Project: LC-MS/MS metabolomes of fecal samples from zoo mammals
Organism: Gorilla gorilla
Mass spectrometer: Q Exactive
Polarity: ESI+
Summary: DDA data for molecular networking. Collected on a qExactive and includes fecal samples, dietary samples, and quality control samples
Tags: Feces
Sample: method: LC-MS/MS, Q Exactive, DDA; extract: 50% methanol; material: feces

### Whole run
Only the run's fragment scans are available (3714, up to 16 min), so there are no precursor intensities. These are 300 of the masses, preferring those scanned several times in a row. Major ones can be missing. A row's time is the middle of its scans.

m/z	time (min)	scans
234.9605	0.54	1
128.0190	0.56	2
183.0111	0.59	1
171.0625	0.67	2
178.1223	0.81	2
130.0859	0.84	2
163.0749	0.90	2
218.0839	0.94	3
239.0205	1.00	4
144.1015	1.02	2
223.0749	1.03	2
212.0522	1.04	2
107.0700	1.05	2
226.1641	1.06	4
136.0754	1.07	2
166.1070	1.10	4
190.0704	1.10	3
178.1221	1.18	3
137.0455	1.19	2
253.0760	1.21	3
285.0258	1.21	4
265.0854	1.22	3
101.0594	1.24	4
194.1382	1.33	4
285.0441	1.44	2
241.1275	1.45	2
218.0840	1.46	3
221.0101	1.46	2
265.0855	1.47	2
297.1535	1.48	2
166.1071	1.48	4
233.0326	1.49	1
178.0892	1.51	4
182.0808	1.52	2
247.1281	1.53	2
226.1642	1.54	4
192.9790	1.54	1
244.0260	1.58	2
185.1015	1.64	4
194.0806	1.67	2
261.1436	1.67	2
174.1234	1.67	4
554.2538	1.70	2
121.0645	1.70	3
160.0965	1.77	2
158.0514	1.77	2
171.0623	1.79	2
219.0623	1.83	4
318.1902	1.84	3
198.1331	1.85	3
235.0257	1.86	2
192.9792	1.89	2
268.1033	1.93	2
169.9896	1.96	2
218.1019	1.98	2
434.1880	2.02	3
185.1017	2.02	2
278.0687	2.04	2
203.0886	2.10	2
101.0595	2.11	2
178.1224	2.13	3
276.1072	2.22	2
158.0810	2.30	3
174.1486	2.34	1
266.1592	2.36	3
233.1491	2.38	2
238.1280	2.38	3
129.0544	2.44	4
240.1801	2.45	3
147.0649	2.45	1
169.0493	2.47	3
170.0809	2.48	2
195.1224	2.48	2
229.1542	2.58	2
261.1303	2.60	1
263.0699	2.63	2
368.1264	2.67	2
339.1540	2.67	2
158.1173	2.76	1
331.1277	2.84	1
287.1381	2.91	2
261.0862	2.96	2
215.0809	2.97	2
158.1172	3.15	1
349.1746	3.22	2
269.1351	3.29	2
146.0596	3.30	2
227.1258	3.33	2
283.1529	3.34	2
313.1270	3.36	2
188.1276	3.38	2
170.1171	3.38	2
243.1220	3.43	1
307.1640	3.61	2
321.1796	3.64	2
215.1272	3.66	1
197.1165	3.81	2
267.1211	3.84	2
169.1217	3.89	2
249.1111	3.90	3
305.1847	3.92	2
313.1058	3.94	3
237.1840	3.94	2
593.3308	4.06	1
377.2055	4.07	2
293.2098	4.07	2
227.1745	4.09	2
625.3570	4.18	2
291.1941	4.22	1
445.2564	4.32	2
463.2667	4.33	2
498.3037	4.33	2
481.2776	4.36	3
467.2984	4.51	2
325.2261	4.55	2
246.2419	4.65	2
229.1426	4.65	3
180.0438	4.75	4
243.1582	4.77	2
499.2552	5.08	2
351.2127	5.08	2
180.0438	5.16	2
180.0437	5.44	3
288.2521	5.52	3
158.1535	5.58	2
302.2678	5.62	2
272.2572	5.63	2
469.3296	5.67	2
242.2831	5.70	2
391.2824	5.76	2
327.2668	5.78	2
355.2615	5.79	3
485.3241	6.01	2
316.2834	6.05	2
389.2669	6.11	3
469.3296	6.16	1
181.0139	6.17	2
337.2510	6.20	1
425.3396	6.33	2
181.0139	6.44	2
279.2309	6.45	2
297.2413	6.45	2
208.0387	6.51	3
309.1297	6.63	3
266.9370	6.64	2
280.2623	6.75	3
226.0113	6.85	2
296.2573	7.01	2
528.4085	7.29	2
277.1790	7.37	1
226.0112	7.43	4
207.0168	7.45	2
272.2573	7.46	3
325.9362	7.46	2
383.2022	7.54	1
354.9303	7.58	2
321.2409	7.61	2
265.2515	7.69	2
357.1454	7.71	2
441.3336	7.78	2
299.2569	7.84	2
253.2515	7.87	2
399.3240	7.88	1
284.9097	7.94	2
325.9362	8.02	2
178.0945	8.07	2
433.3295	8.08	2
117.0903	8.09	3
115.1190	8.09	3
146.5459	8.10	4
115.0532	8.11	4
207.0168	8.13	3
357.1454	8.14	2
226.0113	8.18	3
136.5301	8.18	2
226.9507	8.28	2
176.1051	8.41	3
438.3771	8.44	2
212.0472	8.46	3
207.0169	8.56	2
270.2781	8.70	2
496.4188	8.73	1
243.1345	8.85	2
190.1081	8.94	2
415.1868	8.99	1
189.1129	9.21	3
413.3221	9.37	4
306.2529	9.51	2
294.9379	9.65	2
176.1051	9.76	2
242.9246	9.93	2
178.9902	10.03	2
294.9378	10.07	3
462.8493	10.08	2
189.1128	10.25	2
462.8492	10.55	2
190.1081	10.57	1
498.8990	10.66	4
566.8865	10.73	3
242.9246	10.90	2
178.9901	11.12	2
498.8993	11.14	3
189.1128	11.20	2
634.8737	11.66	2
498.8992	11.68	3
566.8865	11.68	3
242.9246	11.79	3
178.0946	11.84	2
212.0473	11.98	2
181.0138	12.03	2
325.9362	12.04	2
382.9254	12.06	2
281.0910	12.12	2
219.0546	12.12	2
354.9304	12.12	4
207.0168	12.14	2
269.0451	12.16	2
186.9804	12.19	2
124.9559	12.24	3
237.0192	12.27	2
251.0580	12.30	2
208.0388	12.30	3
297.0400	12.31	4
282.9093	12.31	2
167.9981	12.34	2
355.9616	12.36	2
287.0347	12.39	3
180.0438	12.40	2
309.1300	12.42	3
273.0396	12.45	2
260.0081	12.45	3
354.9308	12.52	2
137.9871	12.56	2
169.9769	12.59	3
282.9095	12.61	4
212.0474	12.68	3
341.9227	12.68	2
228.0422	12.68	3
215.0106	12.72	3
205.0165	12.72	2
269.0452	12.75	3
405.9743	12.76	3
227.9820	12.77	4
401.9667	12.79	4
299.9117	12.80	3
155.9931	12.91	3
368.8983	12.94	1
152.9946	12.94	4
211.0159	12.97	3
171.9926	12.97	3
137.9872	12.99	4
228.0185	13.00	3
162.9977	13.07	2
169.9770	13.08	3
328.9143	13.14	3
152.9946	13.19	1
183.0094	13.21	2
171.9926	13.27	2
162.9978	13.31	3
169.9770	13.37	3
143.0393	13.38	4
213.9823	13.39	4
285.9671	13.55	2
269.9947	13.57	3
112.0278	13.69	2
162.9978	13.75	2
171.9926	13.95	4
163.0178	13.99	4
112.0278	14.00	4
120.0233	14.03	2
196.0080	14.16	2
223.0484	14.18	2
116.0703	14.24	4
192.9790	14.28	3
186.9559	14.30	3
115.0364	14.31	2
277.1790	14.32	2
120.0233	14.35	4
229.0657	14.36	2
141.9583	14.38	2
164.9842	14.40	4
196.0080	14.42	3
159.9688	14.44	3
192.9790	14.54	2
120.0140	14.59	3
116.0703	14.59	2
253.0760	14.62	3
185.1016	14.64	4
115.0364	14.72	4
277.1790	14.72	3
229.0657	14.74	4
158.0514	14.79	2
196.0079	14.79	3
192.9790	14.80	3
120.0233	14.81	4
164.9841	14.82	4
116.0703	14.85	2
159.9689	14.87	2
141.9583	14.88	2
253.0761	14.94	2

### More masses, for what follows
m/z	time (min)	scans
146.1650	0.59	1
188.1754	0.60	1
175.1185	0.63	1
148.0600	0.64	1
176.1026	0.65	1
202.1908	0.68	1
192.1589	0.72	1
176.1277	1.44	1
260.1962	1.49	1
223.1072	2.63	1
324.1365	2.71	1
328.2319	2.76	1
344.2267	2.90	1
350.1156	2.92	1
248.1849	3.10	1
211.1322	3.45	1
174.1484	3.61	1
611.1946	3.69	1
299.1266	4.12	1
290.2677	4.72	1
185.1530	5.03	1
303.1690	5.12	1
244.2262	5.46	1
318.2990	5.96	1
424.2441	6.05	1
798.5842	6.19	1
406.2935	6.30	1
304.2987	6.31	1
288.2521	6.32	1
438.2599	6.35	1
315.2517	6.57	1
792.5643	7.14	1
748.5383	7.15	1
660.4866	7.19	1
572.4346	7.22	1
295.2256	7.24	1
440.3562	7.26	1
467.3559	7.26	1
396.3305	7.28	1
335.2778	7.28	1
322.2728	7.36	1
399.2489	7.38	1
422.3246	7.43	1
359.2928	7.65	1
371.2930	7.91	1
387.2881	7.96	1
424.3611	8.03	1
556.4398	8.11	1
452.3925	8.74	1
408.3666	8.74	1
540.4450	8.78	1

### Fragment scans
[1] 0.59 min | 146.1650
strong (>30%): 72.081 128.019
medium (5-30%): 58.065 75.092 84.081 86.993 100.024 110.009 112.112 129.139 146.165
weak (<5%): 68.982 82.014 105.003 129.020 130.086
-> [M+H]+ of C7H19N3: spermidine, NCCCCNCCCN. Class: Organonitrogen compounds.
Structure candidates for C7H19N3 [M+H]+, most likely first:
- spermidine, NCCCCNCCCN: 91%
- not listed: 9%
Fragment ions:
- 58.065 C3H8N+
- 72.081 C4H10N+ (*CCCCN)
- 75.092 C3H11N2+
- 129.139 C7H17N2+
- 146.165 precursor

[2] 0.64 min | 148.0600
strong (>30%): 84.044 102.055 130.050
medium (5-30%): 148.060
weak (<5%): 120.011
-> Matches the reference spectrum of glutamic acid. Formula C5H9NO4, ion [M+H]+, structure NC(CCC(=O)O)C(=O)O.
Fragment ions:
- 84.044 C4H6NO+
- 102.055 C4H8NO2+
- 130.050 C5H8NO3+
- 148.060 precursor

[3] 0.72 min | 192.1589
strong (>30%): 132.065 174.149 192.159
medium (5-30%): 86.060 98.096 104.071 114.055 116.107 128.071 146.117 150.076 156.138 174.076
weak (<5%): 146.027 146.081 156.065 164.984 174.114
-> [M+H]+ of C9H21NO3; a weak lead is Triisopropanolamine, CC(O)CN(CC(C)O)CC(C)O or something close to it.
Structure candidates for C9H21NO3 [M+H]+, most likely first:
- Triisopropanolamine, CC(O)CN(CC(C)O)CC(C)O: 46%
- not listed: 54%
Fragment ions:
- 86.060 C4H8NO+
- 98.096 C6H12N+
- 104.071 C4H10NO2+
- 116.107 C6H14NO+
- 146.117 C7H16NO2+
- 156.138 C9H18NO+
- 174.149 C9H20NO2+
- 192.159 precursor

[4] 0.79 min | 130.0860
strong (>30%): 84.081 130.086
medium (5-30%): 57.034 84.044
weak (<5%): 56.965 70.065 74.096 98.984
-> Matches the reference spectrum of Pipecolic acid. Formula C6H11NO2, ion [M+H]+, structure O=C(O)C1CCCCN1. The spectrum does not separate it from cycloleucine (NC1(C(=O)O)CCCC1).
Fragment ions:
- 74.096 C4H12N+
- 84.044 C4H6NO+
- 84.081 C5H10N+
- 130.086 precursor

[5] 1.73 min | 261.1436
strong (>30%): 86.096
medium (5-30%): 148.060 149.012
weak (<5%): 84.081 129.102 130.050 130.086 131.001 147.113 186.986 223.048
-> [M+H]+ of C11H20N2O5. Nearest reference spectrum Leu-Glu, CC(C)CC(N)C(=O)NC(CCC(=O)O)C(=O)O; the fit is partial, so an isomer is as likely.
Fragment ions:
- 84.081 C5H10N+
- 86.096 C5H12N+
- 129.102 C6H13N2O+
- 130.050 C5H8NO3+
- 130.086 C6H12NO2+
- 147.113 C6H15N2O2+
- 148.060 C5H10NO4+

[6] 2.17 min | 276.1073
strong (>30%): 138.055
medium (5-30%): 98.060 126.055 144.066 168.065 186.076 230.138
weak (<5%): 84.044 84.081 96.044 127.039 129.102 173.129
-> [M+H-H2O]+ of C11H19NO8, probably N-Acetylmuramic Acid, CC(=O)NC1C(O)OC(CO)C(O)C1OC(C)C(=O)O. Class: Organooxygen compounds.
Structure candidates, most likely first:
- N-Acetylmuramic Acid, CC(=O)NC1C(O)OC(CO)C(O)C1OC(C)C(=O)O as [M+H-H2O]+: 77%
- CC(O)=NC1C2OCC(O2)C(O)C1OC(C)C(=O)O as [M+H]+: 13%
- not listed: 10%
Fragment ions:
- 84.044 C4H6NO+
- 98.060 C5H8NO+
- 126.055 C6H8NO2+
- 138.055 C7H8NO2+
- 144.066 C6H10NO3+
- 168.065 C8H10NO3+
- 186.076 C8H12NO4+

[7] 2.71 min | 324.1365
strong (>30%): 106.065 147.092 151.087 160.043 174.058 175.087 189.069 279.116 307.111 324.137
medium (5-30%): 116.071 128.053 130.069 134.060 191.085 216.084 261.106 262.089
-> [M+H]+ of C15H21N3O3S, probably CC1(C)SC(CNC(=O)C(N)c2ccccc2)NC1C(=O)O. Class: Carboxylic acids and derivatives.
Structure candidates for C15H21N3O3S [M+H]+, most likely first:
- CC1(C)SC(CNC(=O)C(N)c2ccccc2)NC1C(=O)O: 71%
- not listed: 29%
Fragment ions:
- 106.065 C7H8N+ (*C(N)c1ccccc1)
- 116.071 C5H10NO2+
- 128.053 C6H10NS+
- 130.069 C6H12NS+
- 134.060 C8H8NO+ (*C(=O)C(N)c1ccccc1)
- 147.092 C9H11N2+
- 151.087 C8H11N2O+ (*NC(=O)C(N)c1ccccc1)
- 160.043 C6H10NO2S+ (*C1NC(C(=O)O)C(C)(C)S1)
- 174.058 C7H12NO2S+ (*CC1NC(C(=O)O)C(C)(C)S1)
- 175.087 C10H11N2O+
- 189.069 C7H13N2O2S+ (*NCC1NC(C(=O)O)C(C)(C)S1)
- 191.085 C7H15N2O2S+ (*NCC1NC(C(=O)O)C(C)(C)S1)
- 216.084 C13H14NS+
- 261.106 C14H17N2OS+
- 262.089 C14H16NO2S+
- 279.116 C14H19N2O2S+
- 307.111 C15H19N2O3S+
- 324.137 precursor

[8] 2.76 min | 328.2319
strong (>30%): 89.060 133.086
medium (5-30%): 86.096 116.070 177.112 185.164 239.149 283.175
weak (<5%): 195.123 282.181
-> [M+NH4]+ of C14H30O7; best candidate, uncertain: CCOCCOCCOCCOCCOCCOCCO.
Structure candidates for C14H30O7 [M+NH4]+, most likely first:
- CCOCCOCCOCCOCCOCCOCCO: 61%
- not listed: 39%
Fragment ions:
- 89.060 C4H9O2+
- 133.086 C6H13O3+
- 177.112 C8H17O4+
- 195.123 C8H19O5+
- 239.149 C10H23O6+
- 283.175 C12H27O7+

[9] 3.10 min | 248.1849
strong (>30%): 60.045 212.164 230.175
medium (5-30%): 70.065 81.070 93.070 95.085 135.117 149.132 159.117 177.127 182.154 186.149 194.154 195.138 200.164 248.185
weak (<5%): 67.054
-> Tentatively the lipid SPB 12:1;O4 (C12H25NO4, [M+H]+).
Fragment ions:
- 60.045 C2H6NO+
- 67.054 C5H7+
- 70.065 C4H8N+
- 81.070 C6H9+
- 93.070 C7H9+
- 95.085 C7H11+
- 135.117 C10H15+
- 149.132 C11H17+
- 159.117 C12H15+
- 177.127 C12H17O+
- 182.154 C11H20NO+
- 186.149 C10H20NO2+
- 194.154 C12H20NO+
- 195.138 C12H19O2+
- 200.164 C11H22NO2+
- 212.164 C12H22NO2+
- 230.175 C12H24NO3+
- 248.185 precursor

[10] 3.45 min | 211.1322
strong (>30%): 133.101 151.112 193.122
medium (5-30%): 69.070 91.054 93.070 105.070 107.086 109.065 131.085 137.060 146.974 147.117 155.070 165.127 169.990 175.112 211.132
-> Level 2: Jasmonic acid | C12H18O3 | [M+H]+ | CCC=CCC1C(=O)CCC1CC(=O)O.
Fragment ions:
- 69.070 C5H9+ (*CC=CCC)
- 91.054 C7H7+
- 93.070 C7H9+
- 105.070 C8H9+
- 107.086 C8H11+
- 109.065 C7H9O+
- 131.085 C10H11+
- 133.101 C10H13+
- 137.060 C8H9O2+
- 147.117 C11H15+
- 151.112 C10H15O+ (*C1CCC(=O)C1CC=CCC)
- 155.070 C8H11O3+ (*CC1C(=O)CCC1CC(=O)O)
- 165.127 C11H17O+
- 175.112 C12H15O+
- 193.122 C12H17O2+
- 211.132 precursor

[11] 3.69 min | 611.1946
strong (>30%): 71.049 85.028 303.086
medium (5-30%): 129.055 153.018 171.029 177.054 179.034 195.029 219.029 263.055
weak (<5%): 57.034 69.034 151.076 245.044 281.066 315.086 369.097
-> Neohesperidin, COc1ccc(C2CC(=O)c3c(O)cc(OC4OC(CO)C(O)C(O)C4OC4OC(C)C(O)C(O)C4O)cc3O2)cc1O or a close isomer (C28H34O15, [M+H]+). Class: Flavonoids.
Fragment ions:
- 71.049 C4H7O+
- 85.028 C4H5O2+
- 129.055 C6H9O3+
- 153.018 C7H5O4+
- 171.029 C7H7O5+
- 177.054 C10H9O3+
- 179.034 C9H7O4+
- 195.029 C9H7O5+
- 219.029 C11H7O5+
- 245.044 C13H9O5+
- 263.055 C13H11O6+
- 303.086 C16H15O6+

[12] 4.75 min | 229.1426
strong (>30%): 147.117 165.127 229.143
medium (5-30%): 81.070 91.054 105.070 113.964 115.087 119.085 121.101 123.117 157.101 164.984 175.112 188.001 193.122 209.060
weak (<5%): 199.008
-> Level 3: C12H20O4 | [M+H]+ | FA 12:2;O2 or isomer.
Fragment ions:
- 81.070 C6H9+
- 91.054 C7H7+
- 105.070 C8H9+
- 119.085 C9H11+
- 121.101 C9H13+
- 123.117 C9H15+
- 147.117 C11H15+
- 157.101 C12H13+
- 165.127 C11H17O+
- 175.112 C12H15O+
- 193.122 C12H17O2+
- 229.143 precursor

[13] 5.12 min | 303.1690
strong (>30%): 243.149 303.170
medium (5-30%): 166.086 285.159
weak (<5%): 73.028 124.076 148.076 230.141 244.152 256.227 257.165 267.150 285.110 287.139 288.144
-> [M+H]+ of C17H22N2O3; a weak lead is CCC1=C(C)C(=O)NC1=Cc1[nH]c(C)c(CCC(=O)O)c1C or something close to it.
Structure candidates for C17H22N2O3 [M+H]+, most likely first:
- CCC1=C(C)C(=O)NC1=Cc1[nH]c(C)c(CCC(=O)O)c1C: 29%
- CCC1=C(CC)C(=Cc2[nH]cc(CCC(=O)O)c2C)NC1=O: 5%
- CCC1=C(C)C(=O)NC1=Cc1cc(C)c(CCCC(=O)O)[nH]1: 4%
- not listed: 62%
Fragment ions:
- 73.028 C3H5O2+
- 166.086 C9H12NO2+
- 243.149 C15H19N2O+
- 285.159 C17H21N2O2+
- 287.139 C16H19N2O3+
- 303.170 precursor

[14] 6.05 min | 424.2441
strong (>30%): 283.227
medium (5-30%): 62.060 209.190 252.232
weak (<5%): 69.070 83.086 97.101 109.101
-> [M+H]+ of LPE 14:1, C19H38NO7P (rule-based lipid annotation).
Fragment ions:
- 62.060 C2H8NO+
- 209.190 C14H25O+
- 252.232 C16H30NO+
- 283.227 C17H31O3+

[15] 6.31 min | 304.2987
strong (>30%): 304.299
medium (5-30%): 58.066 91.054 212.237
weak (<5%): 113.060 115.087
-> [M]+ of C21H38N; a weak lead is Benzododecinium, CCCCCCCCCCCC[N+](C)(C)Cc1ccccc1 or something close to it. Class: Benzene and substituted derivatives.
Fragment ions:
- 58.066 C3H8N+
- 91.054 C7H7+
- 212.237 C14H30N+
- 304.299 precursor

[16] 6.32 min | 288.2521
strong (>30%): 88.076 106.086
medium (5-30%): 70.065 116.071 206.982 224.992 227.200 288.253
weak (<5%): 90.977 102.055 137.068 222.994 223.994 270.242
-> [M+H]+ of Lauryl diethanolamide (C16H33NO3); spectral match. OCCN(CCO)C(=O)CCCCCCCCCCC Chain isomers are possible.
Fragment ions:
- 70.065 C4H8N+
- 88.076 C4H10NO+
- 106.086 C4H12NO2+
- 227.200 C14H27O2+
- 270.242 C16H32NO2+
- 288.253 precursor

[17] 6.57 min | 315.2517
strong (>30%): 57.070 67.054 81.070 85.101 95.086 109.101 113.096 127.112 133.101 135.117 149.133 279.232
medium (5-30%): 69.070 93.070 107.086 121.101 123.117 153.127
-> Tentatively the lipid FA 18:1;O2 (C18H34O4, [M+H]+).
Fragment ions:
- 57.070 C4H9+
- 67.054 C5H7+
- 69.070 C5H9+
- 81.070 C6H9+
- 85.101 C6H13+
- 93.070 C7H9+
- 95.086 C7H11+
- 107.086 C8H11+
- 109.101 C8H13+
- 113.096 C7H13O+
- 121.101 C9H13+
- 123.117 C9H15+
- 127.112 C8H15O+
- 133.101 C10H13+
- 135.117 C10H15+
- 149.133 C11H17+
- 153.127 C10H17O+
- 279.232 C18H31O2+

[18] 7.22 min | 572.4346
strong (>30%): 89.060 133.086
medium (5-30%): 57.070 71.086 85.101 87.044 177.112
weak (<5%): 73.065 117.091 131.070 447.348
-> [M+NH4]+ of C28H58O10; a weak lead is CCCCCCCCCCOCCOCCOCCOCCOCCOCCOCCOCCOCCO or something close to it. Class: Organooxygen compounds.
Fragment ions:
- 57.070 C4H9+
- 71.086 C5H11+
- 85.101 C6H13+
- 87.044 C4H7O2+
- 89.060 C4H9O2+
- 133.086 C6H13O3+
- 177.112 C8H17O4+

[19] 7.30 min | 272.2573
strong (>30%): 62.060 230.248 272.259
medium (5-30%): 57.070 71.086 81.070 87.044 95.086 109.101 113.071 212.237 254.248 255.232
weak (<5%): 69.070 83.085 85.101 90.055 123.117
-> NAE 14:0, C16H33NO2, [M+H]+; N-acylethanolamine by its class-specific fragments. The spectrum gives chain length, not branching or attachment site.
Fragment ions:
- 57.070 C4H9+
- 62.060 C2H8NO+
- 71.086 C5H11+
- 81.070 C6H9+
- 85.101 C6H13+
- 87.044 C4H7O2+
- 95.086 C7H11+
- 109.101 C8H13+
- 123.117 C9H15+
- 212.237 C14H30N+
- 230.248 C14H32NO+
- 254.248 C16H32NO+
- 255.232 C16H31O2+
- 272.259 precursor

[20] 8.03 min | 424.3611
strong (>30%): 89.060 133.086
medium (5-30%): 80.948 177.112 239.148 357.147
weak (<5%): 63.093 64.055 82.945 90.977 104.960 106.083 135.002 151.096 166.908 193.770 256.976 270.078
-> Likely Laureth-5, CCCCCCCCCCCCOCCOCCOCCOCCOCCO or a close isomer (C22H46O6, [M+NH4]+).
Structure candidates for C22H46O6 [M+NH4]+, most likely first:
- Laureth-5, CCCCCCCCCCCCOCCOCCOCCOCCOCCO: 47%
- CCCCCCCCCCC(C)OCCOCCOCCOCCOCCO: 17%
- CCCCCCCCCC(CC)OCCOCCOCCOCCOCCO: 9%
- CCCCCCCC(CCCC)OCCOCCOCCOCCOCCO: 4%
- not listed: 23%
Fragment ions:
- 151.096 C6H15O4+
- 239.148 C10H23O6+

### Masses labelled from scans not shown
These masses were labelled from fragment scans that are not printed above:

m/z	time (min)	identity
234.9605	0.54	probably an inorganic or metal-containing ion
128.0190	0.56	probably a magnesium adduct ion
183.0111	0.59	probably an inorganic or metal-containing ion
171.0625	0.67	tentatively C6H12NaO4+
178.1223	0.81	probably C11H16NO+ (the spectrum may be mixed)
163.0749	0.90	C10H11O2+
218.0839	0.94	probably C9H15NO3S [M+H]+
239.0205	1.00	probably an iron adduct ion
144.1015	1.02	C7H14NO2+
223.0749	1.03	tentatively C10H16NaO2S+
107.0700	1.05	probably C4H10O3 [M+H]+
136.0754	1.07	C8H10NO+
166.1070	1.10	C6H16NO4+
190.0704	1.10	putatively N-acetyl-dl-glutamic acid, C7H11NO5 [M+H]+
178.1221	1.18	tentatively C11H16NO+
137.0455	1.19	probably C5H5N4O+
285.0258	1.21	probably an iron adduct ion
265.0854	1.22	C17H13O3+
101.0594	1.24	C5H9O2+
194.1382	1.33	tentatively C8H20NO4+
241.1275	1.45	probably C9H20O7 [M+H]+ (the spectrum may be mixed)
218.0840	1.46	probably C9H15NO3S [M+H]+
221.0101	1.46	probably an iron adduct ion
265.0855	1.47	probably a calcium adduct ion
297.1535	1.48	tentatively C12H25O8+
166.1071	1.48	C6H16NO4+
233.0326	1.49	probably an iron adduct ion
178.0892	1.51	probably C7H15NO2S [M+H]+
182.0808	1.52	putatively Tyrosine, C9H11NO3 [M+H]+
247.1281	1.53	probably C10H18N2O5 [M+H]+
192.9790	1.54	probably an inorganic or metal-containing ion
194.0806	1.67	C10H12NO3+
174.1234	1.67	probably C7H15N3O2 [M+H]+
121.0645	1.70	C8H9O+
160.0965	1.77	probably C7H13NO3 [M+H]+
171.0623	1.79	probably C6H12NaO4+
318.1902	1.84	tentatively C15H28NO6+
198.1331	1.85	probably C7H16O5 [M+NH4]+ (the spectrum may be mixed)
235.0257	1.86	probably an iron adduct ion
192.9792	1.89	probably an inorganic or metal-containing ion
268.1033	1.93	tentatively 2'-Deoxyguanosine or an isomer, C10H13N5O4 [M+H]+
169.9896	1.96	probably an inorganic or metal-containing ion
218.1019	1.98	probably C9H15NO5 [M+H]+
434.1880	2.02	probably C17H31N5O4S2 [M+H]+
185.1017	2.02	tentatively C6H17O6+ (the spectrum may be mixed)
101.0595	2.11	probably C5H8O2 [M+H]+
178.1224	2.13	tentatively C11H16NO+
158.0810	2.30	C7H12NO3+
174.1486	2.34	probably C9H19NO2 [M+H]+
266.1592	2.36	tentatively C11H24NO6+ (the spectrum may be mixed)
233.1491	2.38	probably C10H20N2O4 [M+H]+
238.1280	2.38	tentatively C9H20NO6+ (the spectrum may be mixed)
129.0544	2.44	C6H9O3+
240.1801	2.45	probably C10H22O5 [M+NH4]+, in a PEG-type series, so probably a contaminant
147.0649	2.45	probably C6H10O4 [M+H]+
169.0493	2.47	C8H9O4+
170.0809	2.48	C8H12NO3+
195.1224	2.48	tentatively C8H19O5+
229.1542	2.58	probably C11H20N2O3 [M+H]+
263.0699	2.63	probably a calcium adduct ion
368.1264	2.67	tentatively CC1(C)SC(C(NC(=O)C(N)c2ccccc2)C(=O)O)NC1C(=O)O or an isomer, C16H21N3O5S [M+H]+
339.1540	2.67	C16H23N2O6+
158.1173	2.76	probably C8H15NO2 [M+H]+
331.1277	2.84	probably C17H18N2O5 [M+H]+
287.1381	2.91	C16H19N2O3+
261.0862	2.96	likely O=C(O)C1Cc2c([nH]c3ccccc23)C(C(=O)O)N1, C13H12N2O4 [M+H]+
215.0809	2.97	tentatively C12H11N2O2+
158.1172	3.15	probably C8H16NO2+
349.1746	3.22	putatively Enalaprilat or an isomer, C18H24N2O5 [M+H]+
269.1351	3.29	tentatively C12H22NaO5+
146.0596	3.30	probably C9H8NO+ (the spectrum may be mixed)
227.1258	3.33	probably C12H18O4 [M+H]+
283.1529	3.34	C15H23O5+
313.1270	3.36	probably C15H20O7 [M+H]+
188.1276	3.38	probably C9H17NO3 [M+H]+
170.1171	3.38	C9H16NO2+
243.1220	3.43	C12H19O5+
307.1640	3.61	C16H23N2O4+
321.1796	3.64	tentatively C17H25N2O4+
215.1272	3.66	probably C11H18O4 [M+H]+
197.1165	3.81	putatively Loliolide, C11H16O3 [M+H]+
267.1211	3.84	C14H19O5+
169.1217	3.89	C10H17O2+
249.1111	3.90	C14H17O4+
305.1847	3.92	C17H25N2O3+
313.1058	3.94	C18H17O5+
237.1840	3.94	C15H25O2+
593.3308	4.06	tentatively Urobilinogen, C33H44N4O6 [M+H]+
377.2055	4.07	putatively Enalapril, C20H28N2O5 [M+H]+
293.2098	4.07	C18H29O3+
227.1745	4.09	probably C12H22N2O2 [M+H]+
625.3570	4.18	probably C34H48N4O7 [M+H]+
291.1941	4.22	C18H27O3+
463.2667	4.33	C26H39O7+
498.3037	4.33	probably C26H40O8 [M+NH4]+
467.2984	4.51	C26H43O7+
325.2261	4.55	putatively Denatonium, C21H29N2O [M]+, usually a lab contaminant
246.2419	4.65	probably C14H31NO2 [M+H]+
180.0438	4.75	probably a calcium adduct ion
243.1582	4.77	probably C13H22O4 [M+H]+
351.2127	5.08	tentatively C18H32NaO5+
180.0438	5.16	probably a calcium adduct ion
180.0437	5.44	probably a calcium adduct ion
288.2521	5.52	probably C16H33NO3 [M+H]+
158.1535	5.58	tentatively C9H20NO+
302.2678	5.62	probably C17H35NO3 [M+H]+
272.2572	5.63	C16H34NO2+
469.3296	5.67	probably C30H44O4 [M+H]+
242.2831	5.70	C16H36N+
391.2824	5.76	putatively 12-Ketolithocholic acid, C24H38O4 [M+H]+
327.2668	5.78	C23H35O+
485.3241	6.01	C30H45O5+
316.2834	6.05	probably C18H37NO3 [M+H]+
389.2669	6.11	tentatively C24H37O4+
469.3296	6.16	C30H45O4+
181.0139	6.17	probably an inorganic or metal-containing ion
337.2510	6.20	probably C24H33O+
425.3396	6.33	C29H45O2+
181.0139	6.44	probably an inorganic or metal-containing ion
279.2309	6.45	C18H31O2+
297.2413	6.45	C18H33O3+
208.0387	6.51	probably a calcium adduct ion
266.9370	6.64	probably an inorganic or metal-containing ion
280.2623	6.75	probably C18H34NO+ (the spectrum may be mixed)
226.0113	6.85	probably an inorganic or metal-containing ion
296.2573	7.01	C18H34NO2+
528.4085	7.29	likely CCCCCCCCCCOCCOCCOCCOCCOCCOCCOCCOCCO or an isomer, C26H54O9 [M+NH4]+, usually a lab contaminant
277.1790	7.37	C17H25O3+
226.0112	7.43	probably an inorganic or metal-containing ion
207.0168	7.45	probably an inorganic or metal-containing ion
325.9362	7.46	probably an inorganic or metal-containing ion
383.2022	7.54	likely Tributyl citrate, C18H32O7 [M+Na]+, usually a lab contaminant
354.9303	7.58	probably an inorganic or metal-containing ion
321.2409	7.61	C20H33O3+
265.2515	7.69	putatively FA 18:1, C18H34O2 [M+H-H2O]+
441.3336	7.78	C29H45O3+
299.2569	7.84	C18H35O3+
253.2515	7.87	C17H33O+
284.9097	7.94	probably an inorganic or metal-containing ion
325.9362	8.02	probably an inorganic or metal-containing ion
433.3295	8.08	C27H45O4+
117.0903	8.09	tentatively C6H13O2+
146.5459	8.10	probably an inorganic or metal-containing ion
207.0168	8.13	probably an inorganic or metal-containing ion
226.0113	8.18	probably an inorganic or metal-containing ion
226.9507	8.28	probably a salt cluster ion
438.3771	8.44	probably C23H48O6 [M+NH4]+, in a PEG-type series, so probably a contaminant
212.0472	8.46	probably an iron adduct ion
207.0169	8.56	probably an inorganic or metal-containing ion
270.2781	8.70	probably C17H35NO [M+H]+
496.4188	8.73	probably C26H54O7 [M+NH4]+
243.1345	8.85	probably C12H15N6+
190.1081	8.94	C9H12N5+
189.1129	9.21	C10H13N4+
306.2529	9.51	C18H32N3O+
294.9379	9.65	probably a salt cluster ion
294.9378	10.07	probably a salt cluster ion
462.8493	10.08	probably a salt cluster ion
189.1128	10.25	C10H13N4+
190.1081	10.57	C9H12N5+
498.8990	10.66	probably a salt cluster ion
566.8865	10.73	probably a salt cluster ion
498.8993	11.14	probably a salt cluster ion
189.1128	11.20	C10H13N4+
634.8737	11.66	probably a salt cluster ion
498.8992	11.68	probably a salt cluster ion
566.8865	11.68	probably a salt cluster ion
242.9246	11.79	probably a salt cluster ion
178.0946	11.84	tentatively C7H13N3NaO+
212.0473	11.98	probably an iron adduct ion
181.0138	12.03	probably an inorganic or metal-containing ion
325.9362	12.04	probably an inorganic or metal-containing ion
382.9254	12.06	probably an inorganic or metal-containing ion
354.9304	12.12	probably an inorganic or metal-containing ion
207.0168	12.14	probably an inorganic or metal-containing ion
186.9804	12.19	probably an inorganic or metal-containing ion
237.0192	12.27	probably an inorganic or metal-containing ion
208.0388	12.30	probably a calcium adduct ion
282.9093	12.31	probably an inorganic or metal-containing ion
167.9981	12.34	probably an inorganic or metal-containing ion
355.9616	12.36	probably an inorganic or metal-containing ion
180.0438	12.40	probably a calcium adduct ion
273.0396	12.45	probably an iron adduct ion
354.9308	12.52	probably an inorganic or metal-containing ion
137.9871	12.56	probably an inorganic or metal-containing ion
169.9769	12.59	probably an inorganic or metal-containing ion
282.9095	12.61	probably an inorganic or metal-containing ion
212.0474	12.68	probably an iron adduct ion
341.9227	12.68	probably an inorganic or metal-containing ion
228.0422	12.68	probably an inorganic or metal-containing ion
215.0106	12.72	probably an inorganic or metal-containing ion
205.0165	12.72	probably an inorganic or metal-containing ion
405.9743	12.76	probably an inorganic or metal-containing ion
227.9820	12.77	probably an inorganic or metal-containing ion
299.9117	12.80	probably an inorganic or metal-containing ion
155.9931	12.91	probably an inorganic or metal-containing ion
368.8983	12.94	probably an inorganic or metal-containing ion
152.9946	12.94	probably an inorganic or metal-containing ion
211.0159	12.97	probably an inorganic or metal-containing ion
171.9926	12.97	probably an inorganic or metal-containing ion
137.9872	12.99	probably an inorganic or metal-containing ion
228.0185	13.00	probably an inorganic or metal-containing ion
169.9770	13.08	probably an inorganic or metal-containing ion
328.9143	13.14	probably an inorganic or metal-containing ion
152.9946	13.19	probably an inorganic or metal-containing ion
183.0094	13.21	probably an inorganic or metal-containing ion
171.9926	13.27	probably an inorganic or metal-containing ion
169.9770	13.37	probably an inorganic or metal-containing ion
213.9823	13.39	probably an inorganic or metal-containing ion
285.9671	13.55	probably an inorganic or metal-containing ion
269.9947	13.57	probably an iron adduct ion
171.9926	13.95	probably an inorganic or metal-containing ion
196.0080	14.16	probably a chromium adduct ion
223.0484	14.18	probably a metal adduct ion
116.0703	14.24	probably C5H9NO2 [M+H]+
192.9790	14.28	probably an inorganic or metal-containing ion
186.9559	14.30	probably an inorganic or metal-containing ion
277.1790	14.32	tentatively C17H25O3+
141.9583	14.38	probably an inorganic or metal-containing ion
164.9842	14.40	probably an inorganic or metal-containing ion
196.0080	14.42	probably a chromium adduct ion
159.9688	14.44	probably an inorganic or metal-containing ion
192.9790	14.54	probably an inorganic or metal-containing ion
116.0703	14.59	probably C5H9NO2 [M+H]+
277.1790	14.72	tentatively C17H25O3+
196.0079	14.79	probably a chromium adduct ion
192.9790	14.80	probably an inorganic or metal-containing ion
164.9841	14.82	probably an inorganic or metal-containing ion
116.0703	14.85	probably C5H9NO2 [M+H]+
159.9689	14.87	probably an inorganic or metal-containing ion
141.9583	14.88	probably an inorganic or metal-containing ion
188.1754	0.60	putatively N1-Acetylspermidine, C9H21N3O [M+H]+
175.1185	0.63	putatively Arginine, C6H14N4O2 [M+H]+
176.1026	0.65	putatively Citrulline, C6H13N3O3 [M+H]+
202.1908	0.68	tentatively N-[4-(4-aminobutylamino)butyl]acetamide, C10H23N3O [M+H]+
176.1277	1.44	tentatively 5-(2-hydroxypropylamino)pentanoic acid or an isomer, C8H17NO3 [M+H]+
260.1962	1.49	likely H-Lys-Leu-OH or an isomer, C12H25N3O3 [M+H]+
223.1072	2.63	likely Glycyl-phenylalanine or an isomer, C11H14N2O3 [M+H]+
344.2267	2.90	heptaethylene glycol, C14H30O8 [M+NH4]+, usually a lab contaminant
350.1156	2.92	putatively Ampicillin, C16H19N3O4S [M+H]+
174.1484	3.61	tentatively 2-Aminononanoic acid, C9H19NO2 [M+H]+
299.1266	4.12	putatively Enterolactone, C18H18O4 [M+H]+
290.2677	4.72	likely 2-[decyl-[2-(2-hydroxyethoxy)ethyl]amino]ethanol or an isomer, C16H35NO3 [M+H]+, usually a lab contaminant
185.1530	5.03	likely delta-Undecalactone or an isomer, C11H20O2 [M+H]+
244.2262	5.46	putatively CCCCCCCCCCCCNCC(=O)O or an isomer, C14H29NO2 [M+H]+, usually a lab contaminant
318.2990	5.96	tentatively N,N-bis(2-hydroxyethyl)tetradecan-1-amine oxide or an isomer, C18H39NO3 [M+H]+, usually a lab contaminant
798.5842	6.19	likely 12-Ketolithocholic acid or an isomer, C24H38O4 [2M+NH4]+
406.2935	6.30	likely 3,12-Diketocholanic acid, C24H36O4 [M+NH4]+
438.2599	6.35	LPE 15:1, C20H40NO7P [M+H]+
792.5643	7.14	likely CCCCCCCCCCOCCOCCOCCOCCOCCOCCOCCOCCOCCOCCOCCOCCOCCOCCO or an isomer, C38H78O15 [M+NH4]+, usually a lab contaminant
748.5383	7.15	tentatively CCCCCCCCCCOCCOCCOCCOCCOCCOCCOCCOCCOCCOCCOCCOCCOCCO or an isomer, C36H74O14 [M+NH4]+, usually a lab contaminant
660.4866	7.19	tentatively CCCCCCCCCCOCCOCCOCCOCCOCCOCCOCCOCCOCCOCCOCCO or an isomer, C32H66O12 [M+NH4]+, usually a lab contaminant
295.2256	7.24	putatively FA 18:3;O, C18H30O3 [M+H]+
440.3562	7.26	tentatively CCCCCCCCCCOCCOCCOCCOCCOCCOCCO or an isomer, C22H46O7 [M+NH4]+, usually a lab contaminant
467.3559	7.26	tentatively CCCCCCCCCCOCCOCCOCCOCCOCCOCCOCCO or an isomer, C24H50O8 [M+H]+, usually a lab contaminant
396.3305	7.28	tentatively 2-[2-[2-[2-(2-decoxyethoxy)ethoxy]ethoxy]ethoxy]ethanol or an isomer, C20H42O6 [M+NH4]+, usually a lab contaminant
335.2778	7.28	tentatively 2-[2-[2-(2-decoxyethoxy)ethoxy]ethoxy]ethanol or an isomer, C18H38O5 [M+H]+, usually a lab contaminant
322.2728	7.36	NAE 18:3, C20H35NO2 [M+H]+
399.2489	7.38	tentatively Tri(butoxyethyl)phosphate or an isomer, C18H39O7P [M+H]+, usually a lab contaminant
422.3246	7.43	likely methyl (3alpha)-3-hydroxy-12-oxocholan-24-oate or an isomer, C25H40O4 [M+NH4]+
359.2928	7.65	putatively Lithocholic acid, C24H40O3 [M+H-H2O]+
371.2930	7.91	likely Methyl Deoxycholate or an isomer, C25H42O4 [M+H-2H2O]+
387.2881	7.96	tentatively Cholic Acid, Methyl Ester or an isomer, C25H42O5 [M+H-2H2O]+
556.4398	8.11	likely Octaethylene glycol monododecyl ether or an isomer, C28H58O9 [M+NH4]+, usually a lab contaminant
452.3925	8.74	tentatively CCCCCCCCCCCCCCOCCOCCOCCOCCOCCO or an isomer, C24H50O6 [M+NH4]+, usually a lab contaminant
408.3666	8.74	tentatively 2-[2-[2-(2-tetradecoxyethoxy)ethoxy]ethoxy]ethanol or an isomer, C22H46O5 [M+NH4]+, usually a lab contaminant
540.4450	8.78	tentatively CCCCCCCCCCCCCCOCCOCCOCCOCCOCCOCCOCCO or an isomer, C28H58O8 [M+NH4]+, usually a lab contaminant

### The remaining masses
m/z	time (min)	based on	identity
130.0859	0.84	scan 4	putatively Pipecolic acid or an isomer, C6H11NO2 [M+H]+
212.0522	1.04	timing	probably [M+Na]+ of the molecule that gives 190.0704 (putatively N-acetyl-dl-glutamic acid)
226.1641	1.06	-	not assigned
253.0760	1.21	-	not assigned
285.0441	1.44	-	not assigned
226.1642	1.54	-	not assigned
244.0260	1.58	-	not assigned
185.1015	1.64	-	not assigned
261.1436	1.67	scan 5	tentatively Leu-Glu or an isomer, C11H20N2O5 [M+H]+
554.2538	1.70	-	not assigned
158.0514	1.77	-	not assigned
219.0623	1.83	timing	probably [M+K]+ of the molecule that gives 198.1331 (C7H16O5)
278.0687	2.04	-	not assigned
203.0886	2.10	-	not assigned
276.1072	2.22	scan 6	likely N-Acetylmuramic Acid, C11H19NO8 [M+H-H2O]+
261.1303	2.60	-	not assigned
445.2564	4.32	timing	probably [M+H-2H2O]+ of the molecule that gives 498.3037 (C26H40O8)
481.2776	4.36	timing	probably [M+H]+ of the molecule that gives 498.3037 (C26H40O8)
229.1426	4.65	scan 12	tentatively FA 12:2;O2 or an isomer, C12H20O4 [M+H]+
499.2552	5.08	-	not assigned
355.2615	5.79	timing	probably [M+H-2H2O]+ of the molecule that gives 391.2824 (putatively 12-Ketolithocholic acid)
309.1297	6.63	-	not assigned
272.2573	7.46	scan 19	NAE 14:0, C16H33NO2 [M+H]+
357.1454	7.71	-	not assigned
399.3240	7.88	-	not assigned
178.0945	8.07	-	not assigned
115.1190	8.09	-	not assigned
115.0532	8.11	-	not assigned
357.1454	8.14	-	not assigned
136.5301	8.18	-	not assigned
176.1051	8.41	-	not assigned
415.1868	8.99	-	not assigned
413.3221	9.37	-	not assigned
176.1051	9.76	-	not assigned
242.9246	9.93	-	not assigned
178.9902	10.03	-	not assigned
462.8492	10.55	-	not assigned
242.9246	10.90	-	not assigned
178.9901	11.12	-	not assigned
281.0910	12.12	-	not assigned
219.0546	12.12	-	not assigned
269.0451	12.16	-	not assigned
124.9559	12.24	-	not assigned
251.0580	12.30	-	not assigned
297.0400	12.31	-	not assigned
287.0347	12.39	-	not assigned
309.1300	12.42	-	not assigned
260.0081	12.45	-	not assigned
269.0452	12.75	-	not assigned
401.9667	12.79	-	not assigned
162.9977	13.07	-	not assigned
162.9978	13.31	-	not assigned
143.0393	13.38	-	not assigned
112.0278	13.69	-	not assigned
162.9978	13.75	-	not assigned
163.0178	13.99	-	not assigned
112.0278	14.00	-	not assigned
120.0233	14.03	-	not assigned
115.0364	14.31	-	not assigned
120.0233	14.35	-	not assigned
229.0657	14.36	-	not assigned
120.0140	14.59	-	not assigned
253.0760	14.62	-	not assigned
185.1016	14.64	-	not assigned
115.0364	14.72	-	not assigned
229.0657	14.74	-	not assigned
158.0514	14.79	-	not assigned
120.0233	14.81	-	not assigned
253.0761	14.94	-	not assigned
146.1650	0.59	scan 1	spermidine, C7H19N3 [M+H]+
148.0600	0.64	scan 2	putatively glutamic acid, C5H9NO4 [M+H]+
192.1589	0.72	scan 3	tentatively Triisopropanolamine or an isomer, C9H21NO3 [M+H]+, usually a lab contaminant
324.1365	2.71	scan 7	likely CC1(C)SC(CNC(=O)C(N)c2ccccc2)NC1C(=O)O, C15H21N3O3S [M+H]+
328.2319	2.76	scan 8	tentatively CCOCCOCCOCCOCCOCCOCCO, C14H30O7 [M+NH4]+, usually a lab contaminant
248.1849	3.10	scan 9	tentatively SPB 12:1;O4, C12H25NO4 [M+H]+
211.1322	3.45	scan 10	putatively Jasmonic acid, C12H18O3 [M+H]+
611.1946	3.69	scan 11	Neohesperidin or an isomer, C28H34O15 [M+H]+
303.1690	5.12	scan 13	tentatively CCC1=C(C)C(=O)NC1=Cc1[nH]c(C)c(CCC(=O)O)c1C or an isomer, C17H22N2O3 [M+H]+
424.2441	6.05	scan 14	LPE 14:1, C19H38NO7P [M+H]+
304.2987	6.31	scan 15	tentatively Benzododecinium or an isomer, C21H38N [M]+, usually a lab contaminant
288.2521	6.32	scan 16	putatively Lauryl diethanolamide or an isomer, C16H33NO3 [M+H]+, usually a lab contaminant
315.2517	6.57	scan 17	tentatively FA 18:1;O2, C18H34O4 [M+H]+
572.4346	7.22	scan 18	tentatively CCCCCCCCCCOCCOCCOCCOCCOCCOCCOCCOCCOCCO or an isomer, C28H58O10 [M+NH4]+, usually a lab contaminant
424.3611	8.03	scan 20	likely Laureth-5 or an isomer, C22H46O6 [M+NH4]+, usually a lab contaminant

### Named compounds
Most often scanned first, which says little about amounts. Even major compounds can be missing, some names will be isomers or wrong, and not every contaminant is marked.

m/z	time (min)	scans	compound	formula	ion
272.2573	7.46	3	NAE 14:0	C16H33NO2	[M+H]+
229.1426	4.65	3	tentatively FA 12:2;O2 or an isomer	C12H20O4	[M+H]+
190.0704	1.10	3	putatively N-acetyl-dl-glutamic acid	C7H11NO5	[M+H]+
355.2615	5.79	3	putatively 12-Ketolithocholic acid	C24H38O4	probably [M+H-2H2O]+
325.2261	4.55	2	putatively Denatonium, usually a lab contaminant	C21H29N2O	[M]+
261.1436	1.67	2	tentatively Leu-Glu or an isomer	C11H20N2O5	[M+H]+
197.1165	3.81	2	putatively Loliolide	C11H16O3	[M+H]+
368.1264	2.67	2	tentatively CC1(C)SC(C(NC(=O)C(N)c2ccccc2)C(=O)O)NC1C(=O)O or an isomer	C16H21N3O5S	[M+H]+
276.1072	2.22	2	likely N-Acetylmuramic Acid	C11H19NO8	[M+H-H2O]+
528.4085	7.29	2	likely CCCCCCCCCCOCCOCCOCCOCCOCCOCCOCCOCCO or an isomer, usually a lab contaminant	C26H54O9	[M+NH4]+
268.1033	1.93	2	tentatively 2'-Deoxyguanosine or an isomer	C10H13N5O4	[M+H]+
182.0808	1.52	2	putatively Tyrosine	C9H11NO3	[M+H]+
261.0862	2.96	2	likely O=C(O)C1Cc2c([nH]c3ccccc23)C(C(=O)O)N1	C13H12N2O4	[M+H]+
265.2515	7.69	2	putatively FA 18:1	C18H34O2	[M+H-H2O]+
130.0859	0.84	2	putatively Pipecolic acid or an isomer	C6H11NO2	[M+H]+
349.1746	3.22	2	putatively Enalaprilat or an isomer	C18H24N2O5	[M+H]+
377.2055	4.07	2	putatively Enalapril	C20H28N2O5	[M+H]+
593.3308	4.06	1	tentatively Urobilinogen	C33H44N4O6	[M+H]+
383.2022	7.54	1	likely Tributyl citrate, usually a lab contaminant	C18H32O7	[M+Na]+
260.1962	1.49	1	likely H-Lys-Leu-OH or an isomer	C12H25N3O3	[M+H]+
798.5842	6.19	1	likely 12-Ketolithocholic acid or an isomer	C24H38O4	[2M+NH4]+
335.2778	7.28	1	tentatively 2-[2-[2-(2-decoxyethoxy)ethoxy]ethoxy]ethanol or an isomer, usually a lab contaminant	C18H38O5	[M+H]+
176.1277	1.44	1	tentatively 5-(2-hydroxypropylamino)pentanoic acid or an isomer	C8H17NO3	[M+H]+
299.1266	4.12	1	putatively Enterolactone	C18H18O4	[M+H]+
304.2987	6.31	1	tentatively Benzododecinium or an isomer, usually a lab contaminant	C21H38N	[M]+
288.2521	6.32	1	putatively Lauryl diethanolamide or an isomer, usually a lab contaminant	C16H33NO3	[M+H]+
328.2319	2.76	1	tentatively CCOCCOCCOCCOCCOCCOCCO, usually a lab contaminant	C14H30O7	[M+NH4]+
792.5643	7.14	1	likely CCCCCCCCCCOCCOCCOCCOCCOCCOCCOCCOCCOCCOCCOCCOCCOCCOCCO or an isomer, usually a lab contaminant	C38H78O15	[M+NH4]+
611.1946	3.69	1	Neohesperidin or an isomer	C28H34O15	[M+H]+
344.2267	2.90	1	heptaethylene glycol, usually a lab contaminant	C14H30O8	[M+NH4]+
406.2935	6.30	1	likely 3,12-Diketocholanic acid	C24H36O4	[M+NH4]+
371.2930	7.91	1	likely Methyl Deoxycholate or an isomer	C25H42O4	[M+H-2H2O]+
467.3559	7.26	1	tentatively CCCCCCCCCCOCCOCCOCCOCCOCCOCCOCCO or an isomer, usually a lab contaminant	C24H50O8	[M+H]+
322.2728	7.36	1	NAE 18:3	C20H35NO2	[M+H]+
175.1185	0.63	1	putatively Arginine	C6H14N4O2	[M+H]+
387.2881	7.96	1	tentatively Cholic Acid, Methyl Ester or an isomer	C25H42O5	[M+H-2H2O]+
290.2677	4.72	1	likely 2-[decyl-[2-(2-hydroxyethoxy)ethyl]amino]ethanol or an isomer, usually a lab contaminant	C16H35NO3	[M+H]+
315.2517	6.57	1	tentatively FA 18:1;O2	C18H34O4	[M+H]+
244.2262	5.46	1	putatively CCCCCCCCCCCCNCC(=O)O or an isomer, usually a lab contaminant	C14H29NO2	[M+H]+
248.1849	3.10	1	tentatively SPB 12:1;O4	C12H25NO4	[M+H]+
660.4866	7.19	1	tentatively CCCCCCCCCCOCCOCCOCCOCCOCCOCCOCCOCCOCCOCCOCCO or an isomer, usually a lab contaminant	C32H66O12	[M+NH4]+
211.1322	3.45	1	putatively Jasmonic acid	C12H18O3	[M+H]+
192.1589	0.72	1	tentatively Triisopropanolamine or an isomer, usually a lab contaminant	C9H21NO3	[M+H]+
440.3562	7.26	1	tentatively CCCCCCCCCCOCCOCCOCCOCCOCCOCCO or an isomer, usually a lab contaminant	C22H46O7	[M+NH4]+
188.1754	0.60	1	putatively N1-Acetylspermidine	C9H21N3O	[M+H]+
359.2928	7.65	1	putatively Lithocholic acid	C24H40O3	[M+H-H2O]+
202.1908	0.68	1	tentatively N-[4-(4-aminobutylamino)butyl]acetamide	C10H23N3O	[M+H]+
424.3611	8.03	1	likely Laureth-5 or an isomer, usually a lab contaminant	C22H46O6	[M+NH4]+
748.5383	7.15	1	tentatively CCCCCCCCCCOCCOCCOCCOCCOCCOCCOCCOCCOCCOCCOCCOCCOCCO or an isomer, usually a lab contaminant	C36H74O14	[M+NH4]+
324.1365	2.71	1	likely CC1(C)SC(CNC(=O)C(N)c2ccccc2)NC1C(=O)O	C15H21N3O3S	[M+H]+
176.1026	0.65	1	putatively Citrulline	C6H13N3O3	[M+H]+
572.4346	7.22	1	tentatively CCCCCCCCCCOCCOCCOCCOCCOCCOCCOCCOCCOCCO or an isomer, usually a lab contaminant	C28H58O10	[M+NH4]+
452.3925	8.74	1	tentatively CCCCCCCCCCCCCCOCCOCCOCCOCCOCCO or an isomer, usually a lab contaminant	C24H50O6	[M+NH4]+
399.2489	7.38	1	tentatively Tri(butoxyethyl)phosphate or an isomer, usually a lab contaminant	C18H39O7P	[M+H]+
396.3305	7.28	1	tentatively 2-[2-[2-[2-(2-decoxyethoxy)ethoxy]ethoxy]ethoxy]ethanol or an isomer, usually a lab contaminant	C20H42O6	[M+NH4]+
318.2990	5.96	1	tentatively N,N-bis(2-hydroxyethyl)tetradecan-1-amine oxide or an isomer, usually a lab contaminant	C18H39NO3	[M+H]+
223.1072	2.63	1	likely Glycyl-phenylalanine or an isomer	C11H14N2O3	[M+H]+
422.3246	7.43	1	likely methyl (3alpha)-3-hydroxy-12-oxocholan-24-oate or an isomer	C25H40O4	[M+NH4]+
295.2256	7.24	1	putatively FA 18:3;O	C18H30O3	[M+H]+
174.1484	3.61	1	tentatively 2-Aminononanoic acid	C9H19NO2	[M+H]+
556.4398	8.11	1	likely Octaethylene glycol monododecyl ether or an isomer, usually a lab contaminant	C28H58O9	[M+NH4]+
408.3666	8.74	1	tentatively 2-[2-[2-(2-tetradecoxyethoxy)ethoxy]ethoxy]ethanol or an isomer, usually a lab contaminant	C22H46O5	[M+NH4]+
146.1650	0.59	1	spermidine	C7H19N3	[M+H]+
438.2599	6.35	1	LPE 15:1	C20H40NO7P	[M+H]+
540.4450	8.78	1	tentatively CCCCCCCCCCCCCCOCCOCCOCCOCCOCCOCCOCCO or an isomer, usually a lab contaminant	C28H58O8	[M+NH4]+
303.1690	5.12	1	tentatively CCC1=C(C)C(=O)NC1=Cc1[nH]c(C)c(CCC(=O)O)c1C or an isomer	C17H22N2O3	[M+H]+
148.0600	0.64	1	putatively glutamic acid	C5H9NO4	[M+H]+
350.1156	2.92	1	putatively Ampicillin	C16H19N3O4S	[M+H]+
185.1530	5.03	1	likely delta-Undecalactone or an isomer	C11H20O2	[M+H]+
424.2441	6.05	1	LPE 14:1	C19H38NO7P	[M+H]+